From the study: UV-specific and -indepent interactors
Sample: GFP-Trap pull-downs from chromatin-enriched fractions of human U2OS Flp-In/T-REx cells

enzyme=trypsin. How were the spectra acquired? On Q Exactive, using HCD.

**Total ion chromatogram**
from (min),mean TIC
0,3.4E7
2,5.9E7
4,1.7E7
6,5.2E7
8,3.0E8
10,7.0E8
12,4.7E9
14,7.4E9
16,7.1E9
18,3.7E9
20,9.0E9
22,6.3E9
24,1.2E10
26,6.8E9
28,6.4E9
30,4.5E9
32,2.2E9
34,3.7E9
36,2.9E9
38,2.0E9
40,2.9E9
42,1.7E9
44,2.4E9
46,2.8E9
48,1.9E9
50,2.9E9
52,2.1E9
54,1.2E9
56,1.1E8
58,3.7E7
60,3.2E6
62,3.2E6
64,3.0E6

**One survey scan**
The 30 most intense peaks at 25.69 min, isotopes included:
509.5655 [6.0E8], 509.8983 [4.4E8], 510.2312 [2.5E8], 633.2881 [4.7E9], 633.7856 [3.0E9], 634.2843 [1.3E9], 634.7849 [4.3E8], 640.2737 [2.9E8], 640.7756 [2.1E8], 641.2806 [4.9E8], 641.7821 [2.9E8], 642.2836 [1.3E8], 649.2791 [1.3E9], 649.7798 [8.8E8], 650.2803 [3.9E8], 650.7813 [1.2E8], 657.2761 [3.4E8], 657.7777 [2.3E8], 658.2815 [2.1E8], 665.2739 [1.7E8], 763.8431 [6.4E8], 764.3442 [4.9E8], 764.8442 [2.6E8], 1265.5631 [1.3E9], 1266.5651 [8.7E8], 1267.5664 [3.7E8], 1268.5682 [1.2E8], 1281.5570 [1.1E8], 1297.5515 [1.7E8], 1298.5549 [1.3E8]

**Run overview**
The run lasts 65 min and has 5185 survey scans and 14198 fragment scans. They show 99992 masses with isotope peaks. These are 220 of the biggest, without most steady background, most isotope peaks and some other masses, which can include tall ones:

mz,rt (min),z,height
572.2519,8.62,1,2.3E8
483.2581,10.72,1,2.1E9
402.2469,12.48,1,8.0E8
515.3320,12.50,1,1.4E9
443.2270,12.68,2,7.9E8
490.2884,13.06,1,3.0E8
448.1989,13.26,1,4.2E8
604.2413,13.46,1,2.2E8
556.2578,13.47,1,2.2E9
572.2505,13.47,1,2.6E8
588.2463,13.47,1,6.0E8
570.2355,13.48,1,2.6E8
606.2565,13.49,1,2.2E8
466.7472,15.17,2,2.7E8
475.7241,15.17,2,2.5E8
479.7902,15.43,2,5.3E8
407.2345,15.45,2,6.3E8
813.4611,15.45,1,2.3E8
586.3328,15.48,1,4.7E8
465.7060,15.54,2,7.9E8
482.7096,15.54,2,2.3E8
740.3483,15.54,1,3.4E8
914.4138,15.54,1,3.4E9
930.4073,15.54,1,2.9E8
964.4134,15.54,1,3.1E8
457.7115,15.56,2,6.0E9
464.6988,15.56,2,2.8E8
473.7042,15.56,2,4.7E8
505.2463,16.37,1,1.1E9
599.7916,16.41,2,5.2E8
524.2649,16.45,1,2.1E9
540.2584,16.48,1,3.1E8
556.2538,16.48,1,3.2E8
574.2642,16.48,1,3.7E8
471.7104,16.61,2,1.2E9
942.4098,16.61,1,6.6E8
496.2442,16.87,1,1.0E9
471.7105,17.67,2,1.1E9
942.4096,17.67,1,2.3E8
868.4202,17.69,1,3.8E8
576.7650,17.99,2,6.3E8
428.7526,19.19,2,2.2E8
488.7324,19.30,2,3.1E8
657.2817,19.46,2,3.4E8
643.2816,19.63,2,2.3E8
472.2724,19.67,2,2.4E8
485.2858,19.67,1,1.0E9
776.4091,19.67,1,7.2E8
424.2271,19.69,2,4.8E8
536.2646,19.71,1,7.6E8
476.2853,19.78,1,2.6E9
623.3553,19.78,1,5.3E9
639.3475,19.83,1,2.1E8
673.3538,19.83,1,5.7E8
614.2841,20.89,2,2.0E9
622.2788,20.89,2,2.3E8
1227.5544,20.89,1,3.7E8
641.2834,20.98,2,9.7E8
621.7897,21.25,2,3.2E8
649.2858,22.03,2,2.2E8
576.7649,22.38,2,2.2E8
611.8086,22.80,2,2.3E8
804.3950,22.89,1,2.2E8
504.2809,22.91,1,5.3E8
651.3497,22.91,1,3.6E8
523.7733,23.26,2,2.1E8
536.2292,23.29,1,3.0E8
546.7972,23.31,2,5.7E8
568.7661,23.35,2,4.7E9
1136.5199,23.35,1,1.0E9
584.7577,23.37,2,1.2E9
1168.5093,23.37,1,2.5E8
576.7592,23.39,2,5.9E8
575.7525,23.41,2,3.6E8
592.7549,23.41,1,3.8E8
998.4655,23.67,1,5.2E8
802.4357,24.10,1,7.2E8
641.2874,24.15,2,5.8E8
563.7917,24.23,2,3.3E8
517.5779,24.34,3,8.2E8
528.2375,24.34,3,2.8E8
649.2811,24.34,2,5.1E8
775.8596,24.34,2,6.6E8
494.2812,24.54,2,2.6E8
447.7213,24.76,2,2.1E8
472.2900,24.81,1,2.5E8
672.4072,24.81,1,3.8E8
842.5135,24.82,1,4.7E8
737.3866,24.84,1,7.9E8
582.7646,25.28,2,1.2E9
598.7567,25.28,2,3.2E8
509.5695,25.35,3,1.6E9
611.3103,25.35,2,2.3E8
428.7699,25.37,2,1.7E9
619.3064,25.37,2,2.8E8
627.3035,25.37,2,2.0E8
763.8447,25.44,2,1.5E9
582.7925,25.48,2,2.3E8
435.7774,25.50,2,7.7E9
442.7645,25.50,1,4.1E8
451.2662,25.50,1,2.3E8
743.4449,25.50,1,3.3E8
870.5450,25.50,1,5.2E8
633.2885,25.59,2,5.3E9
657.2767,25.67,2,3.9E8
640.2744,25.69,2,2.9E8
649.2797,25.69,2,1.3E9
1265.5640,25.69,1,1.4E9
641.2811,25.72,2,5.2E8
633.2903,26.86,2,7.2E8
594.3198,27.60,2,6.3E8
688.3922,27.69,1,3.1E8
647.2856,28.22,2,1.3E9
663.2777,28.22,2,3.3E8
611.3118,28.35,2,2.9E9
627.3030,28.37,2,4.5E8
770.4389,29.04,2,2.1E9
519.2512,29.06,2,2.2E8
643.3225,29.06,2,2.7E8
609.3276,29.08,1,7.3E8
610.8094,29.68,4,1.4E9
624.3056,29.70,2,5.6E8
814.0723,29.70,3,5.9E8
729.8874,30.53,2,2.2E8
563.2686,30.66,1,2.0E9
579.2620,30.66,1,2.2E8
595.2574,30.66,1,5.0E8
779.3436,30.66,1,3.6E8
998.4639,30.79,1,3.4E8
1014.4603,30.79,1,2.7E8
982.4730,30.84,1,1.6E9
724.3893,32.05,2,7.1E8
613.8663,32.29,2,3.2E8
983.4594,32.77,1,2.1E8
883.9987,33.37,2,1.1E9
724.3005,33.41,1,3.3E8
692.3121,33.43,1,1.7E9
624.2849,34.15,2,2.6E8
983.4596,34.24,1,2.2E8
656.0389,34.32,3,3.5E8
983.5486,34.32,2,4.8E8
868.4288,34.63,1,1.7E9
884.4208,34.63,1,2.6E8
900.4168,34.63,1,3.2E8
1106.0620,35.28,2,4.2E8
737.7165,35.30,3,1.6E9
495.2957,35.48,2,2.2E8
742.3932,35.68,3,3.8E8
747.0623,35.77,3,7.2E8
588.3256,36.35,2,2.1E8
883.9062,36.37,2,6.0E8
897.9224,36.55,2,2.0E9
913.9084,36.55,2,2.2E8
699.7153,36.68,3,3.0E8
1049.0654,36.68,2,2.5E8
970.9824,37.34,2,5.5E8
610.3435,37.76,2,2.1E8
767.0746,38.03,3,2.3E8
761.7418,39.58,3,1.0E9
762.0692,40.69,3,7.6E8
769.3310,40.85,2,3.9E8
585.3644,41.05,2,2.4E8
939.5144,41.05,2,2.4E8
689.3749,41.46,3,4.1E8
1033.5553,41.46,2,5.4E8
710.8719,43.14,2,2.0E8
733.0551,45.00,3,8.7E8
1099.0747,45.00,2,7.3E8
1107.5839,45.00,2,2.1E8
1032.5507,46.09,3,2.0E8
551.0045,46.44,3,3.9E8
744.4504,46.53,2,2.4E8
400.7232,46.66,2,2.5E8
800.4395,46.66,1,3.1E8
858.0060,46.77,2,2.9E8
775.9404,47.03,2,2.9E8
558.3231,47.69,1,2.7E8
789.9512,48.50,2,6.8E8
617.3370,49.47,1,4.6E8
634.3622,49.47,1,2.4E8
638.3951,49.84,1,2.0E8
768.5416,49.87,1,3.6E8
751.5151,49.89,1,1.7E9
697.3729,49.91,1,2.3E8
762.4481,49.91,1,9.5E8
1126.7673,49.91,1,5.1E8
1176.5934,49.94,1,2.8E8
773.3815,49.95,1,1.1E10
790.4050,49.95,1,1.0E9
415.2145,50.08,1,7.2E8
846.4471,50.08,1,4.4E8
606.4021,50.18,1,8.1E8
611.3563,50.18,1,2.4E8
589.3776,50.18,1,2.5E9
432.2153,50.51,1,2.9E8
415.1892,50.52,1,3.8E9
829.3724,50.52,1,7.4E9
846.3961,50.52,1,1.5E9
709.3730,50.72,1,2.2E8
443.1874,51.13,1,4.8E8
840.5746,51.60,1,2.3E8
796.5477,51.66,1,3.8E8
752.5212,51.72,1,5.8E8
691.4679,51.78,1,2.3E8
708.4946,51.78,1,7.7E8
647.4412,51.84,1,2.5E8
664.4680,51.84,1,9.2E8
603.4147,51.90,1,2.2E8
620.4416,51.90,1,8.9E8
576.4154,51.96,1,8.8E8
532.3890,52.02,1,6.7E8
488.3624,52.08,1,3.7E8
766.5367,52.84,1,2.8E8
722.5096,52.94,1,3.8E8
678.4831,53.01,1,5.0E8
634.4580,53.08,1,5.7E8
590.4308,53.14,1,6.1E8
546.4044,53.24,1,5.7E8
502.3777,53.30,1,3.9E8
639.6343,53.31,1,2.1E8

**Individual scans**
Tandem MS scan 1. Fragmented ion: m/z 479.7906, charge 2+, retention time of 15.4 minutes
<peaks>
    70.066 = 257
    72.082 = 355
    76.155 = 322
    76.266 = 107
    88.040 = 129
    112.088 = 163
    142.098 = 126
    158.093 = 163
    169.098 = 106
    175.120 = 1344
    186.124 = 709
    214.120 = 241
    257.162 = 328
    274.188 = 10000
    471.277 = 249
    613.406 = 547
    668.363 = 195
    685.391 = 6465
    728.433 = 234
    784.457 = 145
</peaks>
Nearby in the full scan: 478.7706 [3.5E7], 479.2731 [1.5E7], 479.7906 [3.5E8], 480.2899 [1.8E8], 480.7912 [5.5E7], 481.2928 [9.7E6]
Peptide: NVSVK(+42.05)DVR
ID confidence: 35%
Fragment assignments:
m/z 274.19: y(2)
m/z 685.39: b(6)
m/z 175.12: y(1)
m/z 186.12: a(2)
m/z 72.08: imm(V)
m/z 257.16: y(2)-NH3
m/z 471.28: prec-NH3++
m/z 214.12: b(2)
m/z 728.43: y(6)-NH3
m/z 668.36: b(6)-NH3
m/z 112.09: imm(R-NH3)
m/z 158.09: y(1)-NH3
m/z 784.46: b(7)
m/z 88.04: imm(D)

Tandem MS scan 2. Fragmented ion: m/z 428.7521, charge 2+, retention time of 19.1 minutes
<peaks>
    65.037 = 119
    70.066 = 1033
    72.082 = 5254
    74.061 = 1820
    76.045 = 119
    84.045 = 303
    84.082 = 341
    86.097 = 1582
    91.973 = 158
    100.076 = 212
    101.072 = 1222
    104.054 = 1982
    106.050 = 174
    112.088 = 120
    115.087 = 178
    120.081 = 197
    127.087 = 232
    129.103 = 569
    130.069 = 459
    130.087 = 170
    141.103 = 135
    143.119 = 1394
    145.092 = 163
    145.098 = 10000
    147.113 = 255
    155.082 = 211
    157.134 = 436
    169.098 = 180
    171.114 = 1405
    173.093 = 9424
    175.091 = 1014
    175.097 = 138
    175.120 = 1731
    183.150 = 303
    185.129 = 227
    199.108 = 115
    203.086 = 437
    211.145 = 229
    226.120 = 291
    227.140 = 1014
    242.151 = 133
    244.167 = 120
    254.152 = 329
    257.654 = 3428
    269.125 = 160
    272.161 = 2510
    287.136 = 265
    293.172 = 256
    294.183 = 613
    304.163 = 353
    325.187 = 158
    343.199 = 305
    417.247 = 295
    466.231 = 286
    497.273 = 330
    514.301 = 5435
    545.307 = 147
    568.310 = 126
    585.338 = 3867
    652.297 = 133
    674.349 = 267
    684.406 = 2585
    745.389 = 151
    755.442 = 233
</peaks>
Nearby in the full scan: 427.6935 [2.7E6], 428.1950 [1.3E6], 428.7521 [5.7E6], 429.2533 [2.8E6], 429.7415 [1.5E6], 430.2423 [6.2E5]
Peptide: TAVAPIER
ID confidence: 99%
Fragment assignments:
m/z 145.10: a(2)
m/z 173.09: b(2)
m/z 514.30: y(4)
m/z 72.08: imm(V)
m/z 585.34: y(5)
m/z 257.65: y(4)++
m/z 684.41: y(6)
m/z 272.16: b(3)
m/z 74.06: a(1)
m/z 175.12: y(1)
m/z 86.10: imm(L/I)
m/z 171.11: internal AV
m/z 143.12: internal AV-CO
m/z 70.07: imm(P)
m/z 304.16: y(2)
m/z 497.27: y(4)-NH3
m/z 254.15: b(3)-H2O
m/z 343.20: b(4)
m/z 84.05: imm(E-H2O)
m/z 183.15: internal PI-CO
m/z 417.25: y(3)
m/z 287.14: y(2)-NH3
m/z 293.17: y(5)++
m/z 755.44: y(7)
m/z 211.15: internal PI
m/z 155.08: b(2)-H2O
m/z 169.10: internal AP
m/z 325.19: b(4)-H2O
m/z 141.10: internal AP-CO
m/z 242.15: internal AVA
m/z 568.31: y(5)-NH3
m/z 112.09: imm(R-NH3)
m/z 244.17: a(3)

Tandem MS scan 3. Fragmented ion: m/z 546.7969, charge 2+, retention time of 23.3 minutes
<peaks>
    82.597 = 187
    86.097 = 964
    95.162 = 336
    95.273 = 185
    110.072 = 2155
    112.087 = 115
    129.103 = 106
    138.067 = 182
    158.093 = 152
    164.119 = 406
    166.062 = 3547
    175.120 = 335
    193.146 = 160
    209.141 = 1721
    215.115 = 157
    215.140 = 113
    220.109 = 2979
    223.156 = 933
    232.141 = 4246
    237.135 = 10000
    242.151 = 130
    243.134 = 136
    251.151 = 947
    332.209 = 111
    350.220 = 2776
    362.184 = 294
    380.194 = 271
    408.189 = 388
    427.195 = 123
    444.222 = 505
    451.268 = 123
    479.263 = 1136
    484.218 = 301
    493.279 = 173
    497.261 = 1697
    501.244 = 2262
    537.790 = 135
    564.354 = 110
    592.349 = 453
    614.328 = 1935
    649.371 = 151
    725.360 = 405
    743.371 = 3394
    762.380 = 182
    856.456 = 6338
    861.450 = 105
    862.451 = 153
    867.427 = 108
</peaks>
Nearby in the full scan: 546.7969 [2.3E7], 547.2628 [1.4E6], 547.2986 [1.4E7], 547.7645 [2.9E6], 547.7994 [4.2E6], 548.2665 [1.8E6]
Peptide: VHIEIGPDGR
ID confidence: 99%
Fragment assignments:
m/z 237.14: b(2)
m/z 856.46: y(8)
m/z 232.14: y(2)
m/z 743.37: y(7)
m/z 350.22: b(3)
m/z 501.24: y(5)
m/z 110.07: imm(H)
m/z 614.33: y(6)
m/z 209.14: a(2)
m/z 497.26: y(9)++
m/z 479.26: b(4)
m/z 86.10: imm(L/I)
m/z 251.15: internal HI
m/z 223.16: internal HI-CO
m/z 444.22: y(4)
m/z 592.35: b(5)
m/z 725.36: y(7)-H2O
m/z 175.12: y(1)
m/z 484.22: y(5)-NH3
m/z 362.18: internal HIE-H2O
m/z 380.19: internal HIE
m/z 493.28: internal HIEI
m/z 215.12: y(2)-NH3
m/z 158.09: y(1)-NH3
m/z 649.37: b(6)
m/z 243.13: internal IE
m/z 537.79: prec-H2O++
m/z 427.20: y(4)-NH3
m/z 451.27: a(4)
m/z 112.09: imm(R-NH3)
m/z 215.14: internal IE-CO
m/z 332.21: b(3)-H2O
m/z 564.35: a(5)
m/z 861.45: b(8)

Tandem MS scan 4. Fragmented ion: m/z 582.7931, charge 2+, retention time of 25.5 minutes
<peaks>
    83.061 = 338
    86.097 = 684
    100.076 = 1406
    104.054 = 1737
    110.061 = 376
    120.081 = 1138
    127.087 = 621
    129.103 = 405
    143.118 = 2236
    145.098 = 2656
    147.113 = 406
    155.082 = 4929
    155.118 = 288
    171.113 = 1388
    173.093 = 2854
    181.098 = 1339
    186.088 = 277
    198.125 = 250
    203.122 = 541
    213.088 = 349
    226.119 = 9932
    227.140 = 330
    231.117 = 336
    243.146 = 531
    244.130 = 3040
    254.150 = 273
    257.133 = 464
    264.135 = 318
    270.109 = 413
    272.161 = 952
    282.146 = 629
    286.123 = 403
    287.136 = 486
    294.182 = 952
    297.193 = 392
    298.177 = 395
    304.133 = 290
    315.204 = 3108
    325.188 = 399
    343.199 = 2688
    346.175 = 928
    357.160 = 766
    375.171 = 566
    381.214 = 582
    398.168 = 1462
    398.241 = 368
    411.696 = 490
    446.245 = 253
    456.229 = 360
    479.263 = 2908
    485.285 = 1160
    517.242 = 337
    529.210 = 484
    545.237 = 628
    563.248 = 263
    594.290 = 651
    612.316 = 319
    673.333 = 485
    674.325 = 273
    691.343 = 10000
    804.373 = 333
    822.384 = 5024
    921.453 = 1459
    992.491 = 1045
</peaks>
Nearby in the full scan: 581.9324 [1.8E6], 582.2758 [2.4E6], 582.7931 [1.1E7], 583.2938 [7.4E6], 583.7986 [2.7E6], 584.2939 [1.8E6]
Peptide: ATAVMPDGQFK
ID confidence: 99%
Fragment assignments:
m/z 691.34: y(6)
m/z 226.12: b(3)-H2O
m/z 822.38: y(7)
m/z 155.08: b(2)-H2O
m/z 315.20: a(4)
m/z 244.13: b(3)
m/z 479.26: y(4)
m/z 173.09: b(2)
m/z 343.20: b(4)
m/z 145.10: a(2)
m/z 143.12: internal AV-CO
m/z 104.05: imm(M)
m/z 398.17: internal PDGQ
m/z 921.45: y(8)
m/z 171.11: internal AV
m/z 120.08: imm(F)
m/z 992.49: y(9)
m/z 272.16: internal TAV
m/z 294.18: y(2)
m/z 346.18: y(6)++
m/z 594.29: y(5)
m/z 545.24: internal PDGQF
m/z 203.12: internal VM-CO
m/z 411.70: y(7)++
m/z 673.33: y(6)-H2O
m/z 270.11: internal PDG
m/z 147.11: y(1)
m/z 129.10: y(1)-H2O
m/z 325.19: b(4)-H2O
m/z 456.23: b(5)-H2O
m/z 213.09: internal PD
m/z 231.12: internal VM
m/z 804.37: y(7)-H2O
m/z 186.09: internal GQ
m/z 254.15: internal TAV-H2O

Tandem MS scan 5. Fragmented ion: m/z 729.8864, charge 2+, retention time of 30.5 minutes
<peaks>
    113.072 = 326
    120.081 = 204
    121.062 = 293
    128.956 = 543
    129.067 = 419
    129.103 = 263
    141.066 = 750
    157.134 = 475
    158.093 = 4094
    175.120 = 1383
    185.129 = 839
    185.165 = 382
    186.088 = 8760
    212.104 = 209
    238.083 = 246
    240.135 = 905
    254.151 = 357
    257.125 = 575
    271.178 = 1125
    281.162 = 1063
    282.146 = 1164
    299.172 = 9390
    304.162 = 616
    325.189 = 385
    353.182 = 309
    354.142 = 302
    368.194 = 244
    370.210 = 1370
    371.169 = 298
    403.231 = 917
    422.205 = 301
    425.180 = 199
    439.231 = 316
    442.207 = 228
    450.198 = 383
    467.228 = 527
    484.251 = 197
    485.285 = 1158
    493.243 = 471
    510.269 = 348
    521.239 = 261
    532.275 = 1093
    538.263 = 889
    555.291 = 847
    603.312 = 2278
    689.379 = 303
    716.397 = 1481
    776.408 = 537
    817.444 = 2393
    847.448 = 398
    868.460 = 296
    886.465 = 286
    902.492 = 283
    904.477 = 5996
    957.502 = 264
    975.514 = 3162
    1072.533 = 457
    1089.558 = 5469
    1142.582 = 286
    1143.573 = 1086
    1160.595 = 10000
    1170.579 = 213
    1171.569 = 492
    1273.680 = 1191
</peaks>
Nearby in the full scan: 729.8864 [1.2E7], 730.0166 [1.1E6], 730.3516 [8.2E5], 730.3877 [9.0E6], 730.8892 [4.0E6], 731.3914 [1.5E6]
Peptide: NAIANASTLAEVER
ID confidence: 99%
Fragment assignments:
m/z 1160.60: y(11)
m/z 299.17: b(3)
m/z 186.09: b(2)
m/z 904.48: y(8)
m/z 1089.56: y(10)
m/z 158.09: a(2)
m/z 975.51: y(9)
m/z 817.44: y(7)
m/z 603.31: y(5)
m/z 716.40: y(6)
m/z 175.12: y(1)
m/z 370.21: b(4)
m/z 1273.68: y(12)
m/z 282.15: b(3)-NH3
m/z 271.18: a(3)
m/z 532.28: y(4)
m/z 1143.57: y(11)-NH3
m/z 281.16: b(3)-H2O
m/z 403.23: y(3)
m/z 538.26: b(6)-NH3
m/z 555.29: b(6)
m/z 185.13: internal AI
m/z 304.16: y(2)
m/z 257.13: internal ANA
m/z 467.23: b(5)-NH3
m/z 157.13: internal AI-CO
m/z 1072.53: y(10)-NH3
m/z 353.18: b(4)-NH3
m/z 886.47: y(8)-H2O
m/z 1142.58: y(11)-H2O
m/z 957.50: y(9)-H2O
m/z 484.25: b(5)

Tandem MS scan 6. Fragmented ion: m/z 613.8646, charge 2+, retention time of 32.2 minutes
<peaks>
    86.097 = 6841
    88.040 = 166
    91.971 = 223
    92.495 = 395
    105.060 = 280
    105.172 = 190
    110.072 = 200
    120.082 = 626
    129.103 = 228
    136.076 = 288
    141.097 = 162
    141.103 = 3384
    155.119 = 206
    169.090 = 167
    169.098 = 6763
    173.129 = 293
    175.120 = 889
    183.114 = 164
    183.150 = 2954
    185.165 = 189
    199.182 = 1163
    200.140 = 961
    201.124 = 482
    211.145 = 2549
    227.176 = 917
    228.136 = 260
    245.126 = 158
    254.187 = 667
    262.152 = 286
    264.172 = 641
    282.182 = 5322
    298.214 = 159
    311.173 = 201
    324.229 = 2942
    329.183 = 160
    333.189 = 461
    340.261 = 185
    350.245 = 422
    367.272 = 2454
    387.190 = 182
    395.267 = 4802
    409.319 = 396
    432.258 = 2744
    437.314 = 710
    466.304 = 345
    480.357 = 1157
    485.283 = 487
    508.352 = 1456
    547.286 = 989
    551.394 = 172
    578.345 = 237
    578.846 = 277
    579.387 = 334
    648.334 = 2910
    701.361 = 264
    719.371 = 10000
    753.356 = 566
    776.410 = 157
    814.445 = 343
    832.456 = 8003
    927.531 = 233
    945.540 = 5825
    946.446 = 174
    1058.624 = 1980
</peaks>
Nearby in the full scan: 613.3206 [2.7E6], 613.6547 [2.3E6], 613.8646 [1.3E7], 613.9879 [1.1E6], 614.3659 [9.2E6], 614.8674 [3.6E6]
Peptide: APILIATDVASR
ID confidence: 99%
Fragment assignments:
m/z 719.37: y(7)
m/z 832.46: y(8)
m/z 86.10: imm(L/I)
m/z 169.10: b(2)
m/z 945.54: y(9)
m/z 282.18: b(3)
m/z 395.27: b(4)
m/z 141.10: a(2)
m/z 183.15: internal PI-CO
m/z 324.23: internal PIL
m/z 648.33: y(6)
m/z 432.26: y(4)
m/z 211.15: internal PI
m/z 367.27: a(4)
m/z 1058.62: y(10)
m/z 508.35: b(5)
m/z 199.18: internal IL-CO
m/z 480.36: a(5)
m/z 547.29: y(5)
m/z 227.18: internal IL
m/z 175.12: y(1)
m/z 437.31: internal PILI
m/z 254.19: a(3)
m/z 264.17: b(3)-H2O
m/z 333.19: y(3)
m/z 814.45: y(8)-H2O
m/z 579.39: b(6)
m/z 262.15: y(2)
m/z 578.85: y(11)++ isotope
m/z 701.36: y(7)-H2O
m/z 578.35: y(11)++
m/z 927.53: y(9)-H2O
m/z 340.26: internal ILI
m/z 387.19: internal ATDV
m/z 551.39: a(6)
m/z 88.04: imm(D)
m/z 298.21: internal LIA
m/z 245.13: y(2)-NH3

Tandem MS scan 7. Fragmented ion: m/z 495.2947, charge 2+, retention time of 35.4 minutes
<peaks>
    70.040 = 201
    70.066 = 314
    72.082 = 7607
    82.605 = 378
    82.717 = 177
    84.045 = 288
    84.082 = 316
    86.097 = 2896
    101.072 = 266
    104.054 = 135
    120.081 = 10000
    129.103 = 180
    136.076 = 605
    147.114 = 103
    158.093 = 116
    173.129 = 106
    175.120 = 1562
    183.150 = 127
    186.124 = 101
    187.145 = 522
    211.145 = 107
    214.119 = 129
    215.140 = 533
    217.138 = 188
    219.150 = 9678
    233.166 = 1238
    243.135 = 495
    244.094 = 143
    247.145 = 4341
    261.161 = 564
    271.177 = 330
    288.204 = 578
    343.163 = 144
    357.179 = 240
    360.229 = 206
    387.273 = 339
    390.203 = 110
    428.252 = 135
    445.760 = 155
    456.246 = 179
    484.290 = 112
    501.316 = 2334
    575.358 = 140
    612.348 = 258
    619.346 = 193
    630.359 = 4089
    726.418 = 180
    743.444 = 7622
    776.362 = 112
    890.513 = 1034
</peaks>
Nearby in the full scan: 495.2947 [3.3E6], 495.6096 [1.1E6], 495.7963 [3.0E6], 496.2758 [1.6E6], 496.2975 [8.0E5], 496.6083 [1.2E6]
Peptide: VFLENVIR
ID confidence: 99%
Fragment assignments:
m/z 120.08: imm(F)
m/z 219.15: a(2)
m/z 743.44: y(6)
m/z 72.08: imm(V)
m/z 247.15: b(2)
m/z 630.36: y(5)
m/z 86.10: imm(L/I)
m/z 501.32: y(4)
m/z 175.12: y(1)
m/z 233.17: internal FL-CO
m/z 890.51: y(7)
m/z 288.20: y(2)
m/z 261.16: internal FL
m/z 215.14: internal LE-CO
m/z 243.14: internal LE
m/z 387.27: y(3)
m/z 271.18: y(2)-NH3
m/z 84.05: imm(E-H2O)
m/z 612.35: y(5)-H2O
m/z 357.18: internal LEN
m/z 360.23: b(3)
m/z 726.42: y(6)-NH3
m/z 456.25: internal LENV
m/z 445.76: y(7)++
m/z 343.16: internal ENV
m/z 244.09: internal EN
m/z 214.12: internal NV
m/z 158.09: y(1)-NH3
m/z 484.29: y(4)-NH3
m/z 390.20: internal FLE
m/z 186.12: internal NV-CO

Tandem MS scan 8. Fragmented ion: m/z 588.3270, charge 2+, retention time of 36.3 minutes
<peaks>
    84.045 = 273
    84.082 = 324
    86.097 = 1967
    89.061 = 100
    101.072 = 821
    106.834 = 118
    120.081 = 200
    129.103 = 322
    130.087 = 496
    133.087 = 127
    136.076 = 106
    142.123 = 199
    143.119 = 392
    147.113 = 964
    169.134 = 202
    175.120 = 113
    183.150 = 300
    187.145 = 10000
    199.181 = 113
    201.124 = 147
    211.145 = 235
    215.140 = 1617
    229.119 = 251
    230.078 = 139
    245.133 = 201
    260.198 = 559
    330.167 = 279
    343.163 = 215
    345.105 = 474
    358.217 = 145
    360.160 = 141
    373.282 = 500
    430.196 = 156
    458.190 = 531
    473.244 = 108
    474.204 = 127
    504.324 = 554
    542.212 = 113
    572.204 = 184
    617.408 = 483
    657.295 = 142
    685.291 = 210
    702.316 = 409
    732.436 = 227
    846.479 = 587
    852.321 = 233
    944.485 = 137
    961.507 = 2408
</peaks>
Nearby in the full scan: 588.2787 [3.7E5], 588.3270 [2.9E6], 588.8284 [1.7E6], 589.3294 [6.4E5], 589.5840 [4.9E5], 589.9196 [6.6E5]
Peptide: TLN(+0.98)NDIMLIK
ID confidence: 99%
Fragment assignments:
m/z 187.15: a(2)
m/z 961.51: y(8)
m/z 86.10: imm(L/I)
m/z 215.14: b(2)
m/z 147.11: y(1)
m/z 846.48: y(7)
m/z 260.20: y(2)
m/z 504.32: y(4)
m/z 458.19: internal LN(+0.98)ND
m/z 373.28: y(3)
m/z 130.09: y(1)-NH3
m/z 617.41: y(5)
m/z 345.11: internal N(+0.98)ND
m/z 84.08: imm(K-NH3)
m/z 129.10: y(1)-H2O
m/z 330.17: b(3)
m/z 229.12: internal LN(+0.98)
m/z 732.44: y(6)
m/z 343.16: internal LN(+0.98)N
m/z 245.13: internal IM
m/z 201.12: internal LN(+0.98)-CO
m/z 358.22: internal IML
m/z 360.16: internal DIM
m/z 230.08: internal N(+0.98)N
m/z 944.49: y(8)-NH3
m/z 474.20: internal NDIM
m/z 542.21: b(5)-NH3
m/z 473.24: internal DIML

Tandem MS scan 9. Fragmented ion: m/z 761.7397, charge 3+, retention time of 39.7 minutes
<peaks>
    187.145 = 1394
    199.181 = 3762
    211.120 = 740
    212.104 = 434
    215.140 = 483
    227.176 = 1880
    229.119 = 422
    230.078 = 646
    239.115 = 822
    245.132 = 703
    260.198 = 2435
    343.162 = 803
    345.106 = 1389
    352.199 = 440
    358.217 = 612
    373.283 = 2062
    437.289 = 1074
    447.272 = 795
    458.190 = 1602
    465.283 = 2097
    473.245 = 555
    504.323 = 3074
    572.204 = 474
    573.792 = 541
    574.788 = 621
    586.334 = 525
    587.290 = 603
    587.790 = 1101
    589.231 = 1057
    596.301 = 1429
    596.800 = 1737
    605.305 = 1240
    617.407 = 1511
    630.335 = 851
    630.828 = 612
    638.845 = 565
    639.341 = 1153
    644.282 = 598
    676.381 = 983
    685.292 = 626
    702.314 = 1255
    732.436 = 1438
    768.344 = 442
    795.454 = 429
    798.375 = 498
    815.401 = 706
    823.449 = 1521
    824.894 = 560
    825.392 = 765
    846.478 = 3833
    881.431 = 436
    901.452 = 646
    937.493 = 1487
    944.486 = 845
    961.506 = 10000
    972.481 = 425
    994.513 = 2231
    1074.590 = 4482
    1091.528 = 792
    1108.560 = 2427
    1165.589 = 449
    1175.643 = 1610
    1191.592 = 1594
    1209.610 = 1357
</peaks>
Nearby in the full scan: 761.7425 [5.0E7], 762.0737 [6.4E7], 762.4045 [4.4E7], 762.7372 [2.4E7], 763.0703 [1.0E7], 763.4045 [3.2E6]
Peptide: IITHPNFNGNTLDNDIMLIK
ID confidence: 99%
Fragment assignments:
m/z 961.51: y(8)
m/z 1074.59: y(9)
m/z 846.48: y(7)
m/z 199.18: a(2)
m/z 504.32: y(4)
m/z 260.20: y(2)
m/z 1108.56: b(10)
m/z 994.51: b(9)
m/z 465.28: b(4)
m/z 373.28: y(3)
m/z 227.18: b(2)
m/z 596.80: b(11)-H2O++ isotope
m/z 1175.64: y(10)
m/z 458.19: internal LDND
m/z 1191.59: b(11)-H2O
m/z 823.45: b(7)
m/z 617.41: y(5)
m/z 937.49: b(8)
m/z 732.44: y(6)
m/z 596.30: b(11)-H2O++
m/z 187.15: y(3)++
m/z 345.11: internal DND
m/z 1209.61: b(11)
m/z 605.31: b(11)++
m/z 437.29: a(4)
m/z 676.38: b(6)
m/z 944.49: y(8)-NH3
m/z 239.12: internal TH
m/z 343.16: internal LDN
m/z 447.27: b(4)-H2O
m/z 1091.53: b(10)-NH3
m/z 825.39: b(15)-NH3++
m/z 211.12: internal TH-CO
m/z 245.13: internal IM
m/z 901.45: y(16)-NH3++
m/z 230.08: internal DN
m/z 358.22: internal IML
m/z 644.28: internal PNFNGN
m/z 824.89: b(15)-H2O++
m/z 473.25: internal DIML
m/z 215.14: internal IT
m/z 352.20: internal ITH
m/z 881.43: b(16)-H2O++
m/z 212.10: internal PN
m/z 795.45: a(7)
m/z 229.12: internal LD

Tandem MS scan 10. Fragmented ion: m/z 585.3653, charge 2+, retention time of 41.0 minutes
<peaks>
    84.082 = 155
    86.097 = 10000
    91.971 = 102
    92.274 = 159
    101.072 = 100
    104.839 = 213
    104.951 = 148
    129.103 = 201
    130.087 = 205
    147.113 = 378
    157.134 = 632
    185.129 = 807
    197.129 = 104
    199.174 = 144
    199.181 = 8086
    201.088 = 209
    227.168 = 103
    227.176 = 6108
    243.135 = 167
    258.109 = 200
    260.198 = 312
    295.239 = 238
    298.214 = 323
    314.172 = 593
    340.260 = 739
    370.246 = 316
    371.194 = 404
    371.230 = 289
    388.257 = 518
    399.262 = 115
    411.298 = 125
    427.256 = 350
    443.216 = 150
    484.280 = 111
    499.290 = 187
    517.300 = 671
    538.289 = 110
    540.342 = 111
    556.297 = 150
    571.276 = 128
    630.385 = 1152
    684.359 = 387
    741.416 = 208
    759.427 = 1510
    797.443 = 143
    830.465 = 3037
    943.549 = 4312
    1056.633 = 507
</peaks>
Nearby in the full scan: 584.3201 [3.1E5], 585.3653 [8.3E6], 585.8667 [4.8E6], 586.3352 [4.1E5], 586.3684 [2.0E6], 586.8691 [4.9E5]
Peptide: ILLAELEQLK
ID confidence: 99%
Fragment assignments:
m/z 86.10: imm(L/I)
m/z 199.18: a(2)
m/z 227.18: b(2)
m/z 943.55: y(8)
m/z 830.47: y(7)
m/z 759.43: y(6)
m/z 630.39: y(5)
m/z 185.13: internal LA
m/z 340.26: b(3)
m/z 517.30: y(4)
m/z 157.13: internal LA-CO
m/z 314.17: internal LAE
m/z 388.26: y(3)
m/z 1056.63: y(9)
m/z 371.19: internal LEQ
m/z 147.11: y(1)
m/z 427.26: internal LLAE
m/z 298.21: internal LLA
m/z 370.25: y(3)-H2O
m/z 260.20: y(2)
m/z 371.23: y(3)-NH3
m/z 201.09: internal AE
m/z 741.42: y(6)-H2O
m/z 130.09: y(1)-NH3
m/z 129.10: y(1)-H2O
m/z 258.11: internal EQ
m/z 499.29: y(4)-H2O
m/z 243.14: internal EL
m/z 84.08: imm(K-NH3)
m/z 443.22: internal AELE
m/z 411.30: b(4)
m/z 540.34: b(5)
m/z 484.28: internal LEQL
m/z 101.07: imm(Q)

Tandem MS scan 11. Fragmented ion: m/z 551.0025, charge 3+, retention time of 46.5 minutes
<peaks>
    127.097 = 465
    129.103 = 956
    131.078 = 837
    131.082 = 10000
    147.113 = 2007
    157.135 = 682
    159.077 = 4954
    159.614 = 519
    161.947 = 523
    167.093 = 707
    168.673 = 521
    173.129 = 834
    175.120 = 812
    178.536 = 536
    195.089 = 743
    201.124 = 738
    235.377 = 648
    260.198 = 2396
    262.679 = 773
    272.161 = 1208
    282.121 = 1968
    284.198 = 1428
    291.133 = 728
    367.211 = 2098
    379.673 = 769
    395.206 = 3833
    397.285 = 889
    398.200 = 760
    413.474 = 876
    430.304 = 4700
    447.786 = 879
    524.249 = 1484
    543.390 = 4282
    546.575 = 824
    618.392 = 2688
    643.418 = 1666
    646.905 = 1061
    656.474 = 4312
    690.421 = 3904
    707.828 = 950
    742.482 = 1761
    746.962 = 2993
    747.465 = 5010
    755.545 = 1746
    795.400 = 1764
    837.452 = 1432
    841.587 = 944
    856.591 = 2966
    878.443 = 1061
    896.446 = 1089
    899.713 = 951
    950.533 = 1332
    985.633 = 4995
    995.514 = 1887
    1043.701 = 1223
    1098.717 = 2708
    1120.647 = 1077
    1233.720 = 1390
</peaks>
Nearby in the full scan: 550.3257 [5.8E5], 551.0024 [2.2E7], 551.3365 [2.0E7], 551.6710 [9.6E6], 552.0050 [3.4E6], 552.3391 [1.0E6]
Peptide: SALSGHLETVILGLLK
ID confidence: 99%
Fragment assignments:
m/z 131.08: a(2)
m/z 747.47: y(14)++ isotope
m/z 985.63: y(9)
m/z 159.08: b(2)
m/z 430.30: y(4)
m/z 656.47: y(6)
m/z 543.39: y(5)
m/z 690.42: y(13)++
m/z 395.21: internal LSGH
m/z 746.96: y(14)++
m/z 856.59: y(8)
m/z 1098.72: y(10)
m/z 618.39: y(11)++
m/z 260.20: y(2)
m/z 147.11: y(1)
m/z 282.12: internal SGH
m/z 995.51: b(10)
m/z 795.40: b(8)
m/z 755.55: y(7)
m/z 284.20: internal ILG
m/z 272.16: b(3)
m/z 896.45: b(9)
m/z 646.91: y(12)++
m/z 878.44: b(9)-H2O
m/z 129.10: y(1)-H2O
m/z 397.29: internal ILGL
m/z 173.13: internal LS-CO
m/z 398.20: b(8)++
m/z 195.09: internal GH
m/z 201.12: internal LS
m/z 167.09: internal GH-CO

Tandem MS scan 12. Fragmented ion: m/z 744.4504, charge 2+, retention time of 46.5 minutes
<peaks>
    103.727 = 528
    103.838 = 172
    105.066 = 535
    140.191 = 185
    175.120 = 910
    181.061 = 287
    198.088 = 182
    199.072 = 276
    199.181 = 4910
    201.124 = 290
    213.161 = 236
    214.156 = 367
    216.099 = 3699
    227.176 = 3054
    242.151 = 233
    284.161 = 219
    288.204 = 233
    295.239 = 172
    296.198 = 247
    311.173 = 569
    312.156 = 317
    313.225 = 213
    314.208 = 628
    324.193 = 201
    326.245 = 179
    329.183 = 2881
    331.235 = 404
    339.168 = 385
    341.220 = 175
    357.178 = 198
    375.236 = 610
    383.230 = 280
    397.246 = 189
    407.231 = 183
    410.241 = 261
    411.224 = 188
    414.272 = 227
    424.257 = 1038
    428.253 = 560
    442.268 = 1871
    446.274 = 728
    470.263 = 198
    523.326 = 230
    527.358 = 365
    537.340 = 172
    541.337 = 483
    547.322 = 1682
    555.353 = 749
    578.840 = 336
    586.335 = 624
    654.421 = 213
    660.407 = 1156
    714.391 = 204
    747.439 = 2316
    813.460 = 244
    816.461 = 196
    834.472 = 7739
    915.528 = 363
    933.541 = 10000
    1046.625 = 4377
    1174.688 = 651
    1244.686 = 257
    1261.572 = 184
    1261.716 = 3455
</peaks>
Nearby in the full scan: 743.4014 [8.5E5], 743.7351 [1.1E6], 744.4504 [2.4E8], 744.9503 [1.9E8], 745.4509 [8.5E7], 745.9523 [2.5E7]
Peptide: LISQIVSSITASLR
ID confidence: 99%
Fragment assignments:
m/z 933.54: y(9)
m/z 834.47: y(8)
m/z 199.18: a(2)
m/z 1046.63: y(10)
m/z 216.10: internal SQ
m/z 1261.72: y(12)
m/z 227.18: b(2)
m/z 329.18: internal ISQ
m/z 747.44: y(7)
m/z 442.27: b(4)
m/z 547.32: y(5)
m/z 660.41: y(6)
m/z 424.26: b(4)-H2O
m/z 175.12: y(1)
m/z 555.35: b(5)
m/z 446.27: y(4)
m/z 1174.69: y(11)
m/z 314.21: b(3)
m/z 375.24: y(3)
m/z 311.17: internal ISQ-H2O
m/z 428.25: internal SQIV
m/z 214.16: internal QI-CO
m/z 527.36: a(5)
m/z 915.53: y(9)-H2O
m/z 578.84: y(11)-H2O++
m/z 201.12: internal IS
m/z 1244.69: y(12)-NH3
m/z 296.20: b(3)-H2O
m/z 213.16: internal IV
m/z 242.15: internal QI
m/z 288.20: y(2)
m/z 414.27: a(4)
m/z 654.42: b(6)
m/z 816.46: y(8)-H2O
m/z 198.09: internal SQ-H2O
m/z 341.22: internal QIV
m/z 537.34: b(5)-H2O

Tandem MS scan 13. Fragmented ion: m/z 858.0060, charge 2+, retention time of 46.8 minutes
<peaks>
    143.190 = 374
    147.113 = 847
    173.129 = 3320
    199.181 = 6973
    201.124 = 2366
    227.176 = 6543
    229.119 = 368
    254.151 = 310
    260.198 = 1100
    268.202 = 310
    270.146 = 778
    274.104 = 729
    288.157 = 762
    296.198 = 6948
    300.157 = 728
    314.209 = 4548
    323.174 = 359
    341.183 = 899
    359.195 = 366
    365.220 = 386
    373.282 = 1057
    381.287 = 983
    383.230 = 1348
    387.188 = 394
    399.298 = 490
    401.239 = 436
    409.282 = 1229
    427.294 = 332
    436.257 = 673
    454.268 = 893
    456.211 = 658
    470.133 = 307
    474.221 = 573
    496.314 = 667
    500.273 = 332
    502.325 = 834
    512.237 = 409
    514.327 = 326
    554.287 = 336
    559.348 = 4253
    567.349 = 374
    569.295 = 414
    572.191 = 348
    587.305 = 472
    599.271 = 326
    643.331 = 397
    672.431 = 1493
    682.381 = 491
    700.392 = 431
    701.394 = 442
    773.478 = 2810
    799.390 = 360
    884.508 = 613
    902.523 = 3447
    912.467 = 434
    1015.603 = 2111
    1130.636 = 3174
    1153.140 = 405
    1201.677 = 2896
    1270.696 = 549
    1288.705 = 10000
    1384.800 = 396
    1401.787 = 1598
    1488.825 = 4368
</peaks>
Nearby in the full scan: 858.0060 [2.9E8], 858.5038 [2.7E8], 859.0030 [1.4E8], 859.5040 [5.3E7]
Peptide: ILSISADIETIGEILK
ID confidence: 99%
Fragment assignments:
m/z 1288.71: y(12)
m/z 199.18: a(2)
m/z 296.20: b(3)-H2O
m/z 227.18: b(2)
m/z 314.21: b(3)
m/z 1488.83: y(14)
m/z 559.35: y(5)
m/z 902.52: y(8)
m/z 173.13: internal LS-CO
m/z 1130.64: y(10)
m/z 1201.68: y(11)
m/z 773.48: y(7)
m/z 201.12: internal LS
m/z 1015.60: y(9)
m/z 1401.79: y(13)
m/z 672.43: y(6)
m/z 409.28: b(4)-H2O
m/z 260.20: y(2)
m/z 373.28: y(3)
m/z 147.11: y(1)
m/z 502.33: y(4)
m/z 270.15: internal SIS-H2O
m/z 288.16: internal SIS
m/z 274.10: internal SAD
m/z 300.16: internal ADI
m/z 496.31: b(5)-H2O
m/z 884.51: y(8)-H2O
m/z 1270.70: y(12)-H2O
m/z 682.38: b(7)-H2O
m/z 399.30: a(4)
m/z 701.39: y(13)++
m/z 401.24: internal LSIS
m/z 700.39: b(7)
m/z 387.19: internal ISAD
m/z 567.35: b(6)-H2O
m/z 229.12: internal DI
m/z 359.20: internal SISA
m/z 427.29: b(4)
m/z 514.33: b(5)

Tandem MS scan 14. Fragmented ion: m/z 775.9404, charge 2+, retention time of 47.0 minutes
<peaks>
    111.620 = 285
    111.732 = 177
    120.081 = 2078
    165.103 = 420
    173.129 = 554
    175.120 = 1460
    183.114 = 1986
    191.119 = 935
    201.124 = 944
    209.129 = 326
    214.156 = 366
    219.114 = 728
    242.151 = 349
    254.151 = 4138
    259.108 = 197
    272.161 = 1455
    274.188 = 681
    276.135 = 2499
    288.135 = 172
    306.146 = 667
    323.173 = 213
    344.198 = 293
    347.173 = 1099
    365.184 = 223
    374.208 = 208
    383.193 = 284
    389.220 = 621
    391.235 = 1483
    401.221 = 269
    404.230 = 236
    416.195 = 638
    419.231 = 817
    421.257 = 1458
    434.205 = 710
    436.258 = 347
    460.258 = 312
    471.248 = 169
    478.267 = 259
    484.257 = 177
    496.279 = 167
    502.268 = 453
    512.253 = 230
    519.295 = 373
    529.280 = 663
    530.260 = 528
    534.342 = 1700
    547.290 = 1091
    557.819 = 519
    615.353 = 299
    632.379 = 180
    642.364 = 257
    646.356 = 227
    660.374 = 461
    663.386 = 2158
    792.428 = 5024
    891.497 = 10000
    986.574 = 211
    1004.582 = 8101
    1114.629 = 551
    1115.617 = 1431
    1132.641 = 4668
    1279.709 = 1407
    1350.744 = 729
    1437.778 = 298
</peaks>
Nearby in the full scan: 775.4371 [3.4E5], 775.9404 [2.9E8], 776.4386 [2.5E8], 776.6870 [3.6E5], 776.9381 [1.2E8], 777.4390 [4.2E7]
Peptide: LSAFQIVEELFVR
ID confidence: 99%
Fragment assignments:
m/z 891.50: y(7)
m/z 1004.58: y(8)
m/z 792.43: y(6)
m/z 1132.64: y(9)
m/z 254.15: b(3)-H2O
m/z 276.14: internal FQ
m/z 663.39: y(5)
m/z 120.08: imm(F)
m/z 183.11: b(2)-H2O
m/z 534.34: y(4)
m/z 391.24: a(4)
m/z 175.12: y(1)
m/z 421.26: y(3)
m/z 272.16: b(3)
m/z 1115.62: y(9)-NH3
m/z 1279.71: y(10)
m/z 347.17: internal AFQ
m/z 547.29: b(5)
m/z 201.12: b(2)
m/z 191.12: internal AF-CO
m/z 419.23: b(4)
m/z 1350.74: y(11)
m/z 219.11: internal AF
m/z 434.21: internal SAFQ
m/z 274.19: y(2)
m/z 306.15: internal SAF
m/z 529.28: b(5)-H2O
m/z 389.22: internal FQI
m/z 173.13: a(2)
m/z 1114.63: y(9)-H2O
m/z 530.26: b(5)-NH3
m/z 557.82: y(9)-H2O++
m/z 660.37: b(6)
m/z 519.30: a(5)
m/z 214.16: internal QI-CO
m/z 242.15: internal QI
m/z 460.26: internal AFQI
m/z 1437.78: y(12)
m/z 401.22: b(4)-H2O
m/z 642.36: b(6)-H2O
m/z 404.23: y(3)-NH3
m/z 646.36: y(5)-NH3
m/z 986.57: y(8)-H2O
m/z 632.38: a(6)
m/z 288.14: internal SAF-H2O
m/z 471.25: internal IVEE

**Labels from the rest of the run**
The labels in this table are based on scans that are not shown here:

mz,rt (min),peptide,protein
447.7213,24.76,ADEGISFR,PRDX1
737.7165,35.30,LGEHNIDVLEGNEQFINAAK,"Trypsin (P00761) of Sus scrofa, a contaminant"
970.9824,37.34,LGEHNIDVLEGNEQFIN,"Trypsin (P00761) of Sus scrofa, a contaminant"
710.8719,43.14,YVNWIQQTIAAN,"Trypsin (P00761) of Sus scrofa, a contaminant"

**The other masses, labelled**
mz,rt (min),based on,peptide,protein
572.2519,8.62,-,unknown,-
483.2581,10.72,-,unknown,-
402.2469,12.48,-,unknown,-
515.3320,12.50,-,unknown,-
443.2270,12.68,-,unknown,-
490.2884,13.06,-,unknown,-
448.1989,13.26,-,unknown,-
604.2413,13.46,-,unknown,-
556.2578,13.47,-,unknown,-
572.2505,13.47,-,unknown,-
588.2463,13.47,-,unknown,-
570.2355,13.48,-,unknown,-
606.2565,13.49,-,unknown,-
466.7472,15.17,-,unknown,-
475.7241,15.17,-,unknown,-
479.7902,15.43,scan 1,NVSVK(+42.05)DVR (only a guess),"EEF1A1 (or a close relative), if the peptide is right"
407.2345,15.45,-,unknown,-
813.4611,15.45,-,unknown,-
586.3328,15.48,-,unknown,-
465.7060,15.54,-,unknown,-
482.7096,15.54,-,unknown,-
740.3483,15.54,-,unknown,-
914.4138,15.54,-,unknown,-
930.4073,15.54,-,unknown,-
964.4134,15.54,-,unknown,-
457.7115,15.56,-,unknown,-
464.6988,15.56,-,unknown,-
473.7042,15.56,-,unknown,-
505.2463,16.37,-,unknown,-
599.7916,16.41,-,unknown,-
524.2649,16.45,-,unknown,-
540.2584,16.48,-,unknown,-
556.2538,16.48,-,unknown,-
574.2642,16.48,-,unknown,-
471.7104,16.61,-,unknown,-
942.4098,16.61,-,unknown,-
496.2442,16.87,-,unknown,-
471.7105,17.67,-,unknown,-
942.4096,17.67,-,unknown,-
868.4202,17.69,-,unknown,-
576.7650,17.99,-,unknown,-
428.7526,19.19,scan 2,TAVAPIER,SLC25A5 (or a close relative)
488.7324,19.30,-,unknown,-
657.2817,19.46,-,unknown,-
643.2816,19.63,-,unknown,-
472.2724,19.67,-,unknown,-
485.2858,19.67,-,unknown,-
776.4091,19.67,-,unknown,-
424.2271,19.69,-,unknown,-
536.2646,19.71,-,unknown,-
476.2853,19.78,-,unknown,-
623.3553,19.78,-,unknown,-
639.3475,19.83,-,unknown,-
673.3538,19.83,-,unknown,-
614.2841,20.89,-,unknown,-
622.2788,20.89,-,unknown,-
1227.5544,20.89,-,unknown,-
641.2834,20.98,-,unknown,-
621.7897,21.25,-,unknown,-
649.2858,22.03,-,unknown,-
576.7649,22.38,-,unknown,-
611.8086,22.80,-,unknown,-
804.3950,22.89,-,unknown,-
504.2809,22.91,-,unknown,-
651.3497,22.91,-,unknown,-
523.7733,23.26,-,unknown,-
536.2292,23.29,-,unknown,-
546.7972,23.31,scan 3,VHIEIGPDGR,HNRNPH1 (or a close relative)
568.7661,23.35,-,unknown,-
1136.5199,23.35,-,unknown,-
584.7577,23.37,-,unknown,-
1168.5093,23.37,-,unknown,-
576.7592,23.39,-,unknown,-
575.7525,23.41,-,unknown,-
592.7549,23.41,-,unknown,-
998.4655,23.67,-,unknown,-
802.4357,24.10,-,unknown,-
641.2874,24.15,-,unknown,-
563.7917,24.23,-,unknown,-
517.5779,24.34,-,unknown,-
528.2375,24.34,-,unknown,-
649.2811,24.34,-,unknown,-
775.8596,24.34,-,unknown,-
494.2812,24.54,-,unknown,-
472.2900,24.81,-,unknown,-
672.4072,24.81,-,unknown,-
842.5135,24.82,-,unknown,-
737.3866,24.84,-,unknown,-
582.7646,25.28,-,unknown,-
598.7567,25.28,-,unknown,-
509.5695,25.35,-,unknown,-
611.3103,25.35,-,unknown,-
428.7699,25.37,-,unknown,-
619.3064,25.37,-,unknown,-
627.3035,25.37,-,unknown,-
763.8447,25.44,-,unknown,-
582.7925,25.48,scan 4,ATAVMPDGQFK,PRDX1
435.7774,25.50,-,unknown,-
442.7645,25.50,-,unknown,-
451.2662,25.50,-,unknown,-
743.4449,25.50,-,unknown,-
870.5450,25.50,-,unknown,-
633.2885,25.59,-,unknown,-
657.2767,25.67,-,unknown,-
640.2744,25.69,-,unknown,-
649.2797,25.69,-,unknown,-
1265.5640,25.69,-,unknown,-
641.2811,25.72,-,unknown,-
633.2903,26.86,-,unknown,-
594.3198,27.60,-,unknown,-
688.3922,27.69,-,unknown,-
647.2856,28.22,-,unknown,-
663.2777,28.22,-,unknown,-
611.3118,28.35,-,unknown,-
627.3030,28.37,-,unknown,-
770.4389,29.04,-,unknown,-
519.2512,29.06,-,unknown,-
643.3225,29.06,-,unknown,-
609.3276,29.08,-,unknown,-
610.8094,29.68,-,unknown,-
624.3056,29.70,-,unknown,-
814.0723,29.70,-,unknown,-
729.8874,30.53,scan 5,NAIANASTLAEVER,SNRPA1
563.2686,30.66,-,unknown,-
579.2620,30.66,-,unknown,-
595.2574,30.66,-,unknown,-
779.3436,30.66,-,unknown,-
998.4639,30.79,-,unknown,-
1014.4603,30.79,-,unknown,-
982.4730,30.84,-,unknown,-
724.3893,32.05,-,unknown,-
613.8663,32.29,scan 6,APILIATDVASR,DDX5 (or a close relative)
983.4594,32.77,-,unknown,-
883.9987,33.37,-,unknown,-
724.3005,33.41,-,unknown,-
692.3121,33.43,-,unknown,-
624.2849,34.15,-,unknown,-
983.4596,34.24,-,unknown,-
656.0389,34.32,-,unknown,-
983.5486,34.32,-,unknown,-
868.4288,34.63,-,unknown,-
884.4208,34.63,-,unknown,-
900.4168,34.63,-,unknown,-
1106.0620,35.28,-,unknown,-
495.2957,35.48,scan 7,VFLENVIR,H4C1
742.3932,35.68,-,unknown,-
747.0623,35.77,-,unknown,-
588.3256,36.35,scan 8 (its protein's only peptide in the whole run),TLN(+0.98)NDIMLIK,PRSS1 (rests on one peptide)
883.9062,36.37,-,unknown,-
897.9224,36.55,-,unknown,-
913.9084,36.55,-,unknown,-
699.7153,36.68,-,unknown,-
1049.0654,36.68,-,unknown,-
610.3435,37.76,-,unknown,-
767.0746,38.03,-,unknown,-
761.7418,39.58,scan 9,IITHPNFNGNTLDNDIMLIK,"Trypsin (P00761) of Sus scrofa, a contaminant"
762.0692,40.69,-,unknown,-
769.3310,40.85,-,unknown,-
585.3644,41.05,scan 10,ILLAELEQLK,VIM
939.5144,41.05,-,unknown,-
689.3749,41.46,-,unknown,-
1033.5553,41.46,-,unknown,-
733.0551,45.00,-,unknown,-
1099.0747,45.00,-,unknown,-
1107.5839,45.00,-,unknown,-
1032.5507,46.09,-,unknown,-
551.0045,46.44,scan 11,SALSGHLETVILGLLK,ANXA2 (or a close relative)
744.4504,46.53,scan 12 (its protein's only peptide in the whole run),LISQIVSSITASLR,TUBA1B (or a close relative) (rests on one peptide)
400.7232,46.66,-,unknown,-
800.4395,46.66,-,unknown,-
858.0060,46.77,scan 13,ILSISADIETIGEILK,HNRNPK
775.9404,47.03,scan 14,LSAFQIVEELFVR,UVSSA
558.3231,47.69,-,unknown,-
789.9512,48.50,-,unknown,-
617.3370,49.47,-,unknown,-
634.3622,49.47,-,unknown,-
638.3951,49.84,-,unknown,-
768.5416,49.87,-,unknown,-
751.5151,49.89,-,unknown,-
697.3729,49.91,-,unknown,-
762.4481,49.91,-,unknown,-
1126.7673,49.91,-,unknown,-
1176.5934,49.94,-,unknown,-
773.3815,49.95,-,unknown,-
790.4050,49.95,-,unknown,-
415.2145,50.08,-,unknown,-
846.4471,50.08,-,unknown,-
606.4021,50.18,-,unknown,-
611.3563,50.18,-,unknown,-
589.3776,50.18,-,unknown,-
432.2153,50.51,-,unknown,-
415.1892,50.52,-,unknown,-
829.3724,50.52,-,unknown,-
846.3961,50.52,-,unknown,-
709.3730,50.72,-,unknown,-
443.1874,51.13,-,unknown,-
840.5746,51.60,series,"likely an ethoxylated polymer, one of a series 44.026 Da apart in neutral mass",-
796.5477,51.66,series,"likely an ethoxylated polymer, one of a series 44.026 Da apart in neutral mass",-
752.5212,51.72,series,"likely an ethoxylated polymer, one of a series 44.026 Da apart in neutral mass",-
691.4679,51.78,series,"likely an ethoxylated polymer, one of a series 44.026 Da apart in neutral mass",-
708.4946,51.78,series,"likely an ethoxylated polymer, one of a series 44.026 Da apart in neutral mass",-
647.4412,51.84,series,"likely an ethoxylated polymer, one of a series 44.026 Da apart in neutral mass",-
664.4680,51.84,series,"likely an ethoxylated polymer, one of a series 44.026 Da apart in neutral mass",-
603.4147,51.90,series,"likely an ethoxylated polymer, one of a series 44.026 Da apart in neutral mass",-
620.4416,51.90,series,"likely an ethoxylated polymer, one of a series 44.026 Da apart in neutral mass",-
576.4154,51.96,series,"likely an ethoxylated polymer, one of a series 44.026 Da apart in neutral mass",-
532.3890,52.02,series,"likely an ethoxylated polymer, one of a series 44.026 Da apart in neutral mass",-
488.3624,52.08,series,"likely an ethoxylated polymer, one of a series 44.026 Da apart in neutral mass",-
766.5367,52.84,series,"likely an ethoxylated polymer, one of a series 44.026 Da apart in neutral mass",-
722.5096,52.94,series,"likely an ethoxylated polymer, one of a series 44.026 Da apart in neutral mass",-
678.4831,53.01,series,"likely an ethoxylated polymer, one of a series 44.026 Da apart in neutral mass",-
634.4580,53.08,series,"likely an ethoxylated polymer, one of a series 44.026 Da apart in neutral mass",-
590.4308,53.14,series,"likely an ethoxylated polymer, one of a series 44.026 Da apart in neutral mass",-
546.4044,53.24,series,"likely an ethoxylated polymer, one of a series 44.026 Da apart in neutral mass",-
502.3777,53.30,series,"likely an ethoxylated polymer, one of a series 44.026 Da apart in neutral mass",-
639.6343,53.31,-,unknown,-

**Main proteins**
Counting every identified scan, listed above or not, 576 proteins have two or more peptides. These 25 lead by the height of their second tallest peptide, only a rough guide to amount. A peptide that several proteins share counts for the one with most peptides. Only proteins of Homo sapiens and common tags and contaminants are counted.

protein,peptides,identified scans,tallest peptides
"Trypsin (P00761, Sus scrofa), a common contaminant",27,59,2.3E9 1.6E9 1.2E9
"Elongation factor 1-alpha 1 (EEF1A1, P68104) (or a close relative)",27,41,5.3E8 3.6E8 1.4E8
"Annexin A2 (ANXA2, P07355)",22,32,3.9E8 2.2E8 2.0E8
"Peroxiredoxin-1 (PRDX1, Q06830)",12,19,2.3E8 2.1E8 1.7E8
"Probable ATP-dependent RNA helicase DDX5 (DDX5, P17844)",32,46,3.2E8 1.9E8 1.0E8
"Histone H4 (H4C1, P62805)",9,13,2.2E8 1.7E8 1.5E8
"Actin, cytoplasmic 2 (ACTG1, P63261) (or a close relative)",21,39,1.9E8 1.4E8 1.3E8
"U2 small nuclear ribonucleoprotein A' (SNRPA1, P09661)",15,22,2.2E8 1.4E8 1.2E8
"UV-stimulated scaffold protein A (UVSSA, Q2YD98)",26,39,2.9E8 1.3E8 1.0E8
"ADP/ATP translocase 2 (SLC25A5, P05141)",23,35,2.2E8 1.2E8 1.0E8
"Vimentin (VIM, P08670)",31,41,2.4E8 1.1E8 1.1E8
"Thioredoxin (TXN, P10599)",5,5,1.6E8 1.1E8 5.1E7
"Tubulin alpha-1A chain (TUBA1A, Q71U36) (or a close relative)",19,25,1.4E8 1.0E8 7.1E7
"Tubulin beta chain (TUBB, P07437)",25,42,1.1E8 9.7E7 6.3E7
"Heterogeneous nuclear ribonucleoprotein K (HNRNPK, P61978)",18,28,2.9E8 9.3E7 6.9E7
"Histone H2AX (H2AX, P16104) (or a close relative)",7,9,1.8E8 8.9E7 8.6E7
"Peptidyl-prolyl cis-trans isomerase A (PPIA, P62937)",8,10,8.4E7 7.8E7 5.7E7
"Galectin-1 (LGALS1, P09382)",5,10,1.1E8 7.5E7 6.4E7
"Histone H3.3 (H3-3A, P84243) (or a close relative)",4,5,7.8E7 7.2E7 4.3E7
"Heterogeneous nuclear ribonucleoprotein L (HNRNPL, P14866)",19,35,7.5E7 6.9E7 6.5E7
"Double-stranded RNA-specific adenosine deaminase (ADAR, P55265)",46,71,6.9E7 6.7E7 5.1E7
"Cofilin-1 (CFL1, P23528)",10,11,7.2E7 6.7E7 4.3E7
"Polypyrimidine tract-binding protein 1 (PTBP1, P26599)",23,32,1.0E8 6.1E7 3.9E7
"ATP-dependent RNA helicase DDX3X (DDX3X, O00571)",18,24,1.5E8 6.1E7 5.3E7
"DNA replication licensing factor MCM3 (MCM3, P25205)",29,34,7.2E7 5.9E7 5.5E7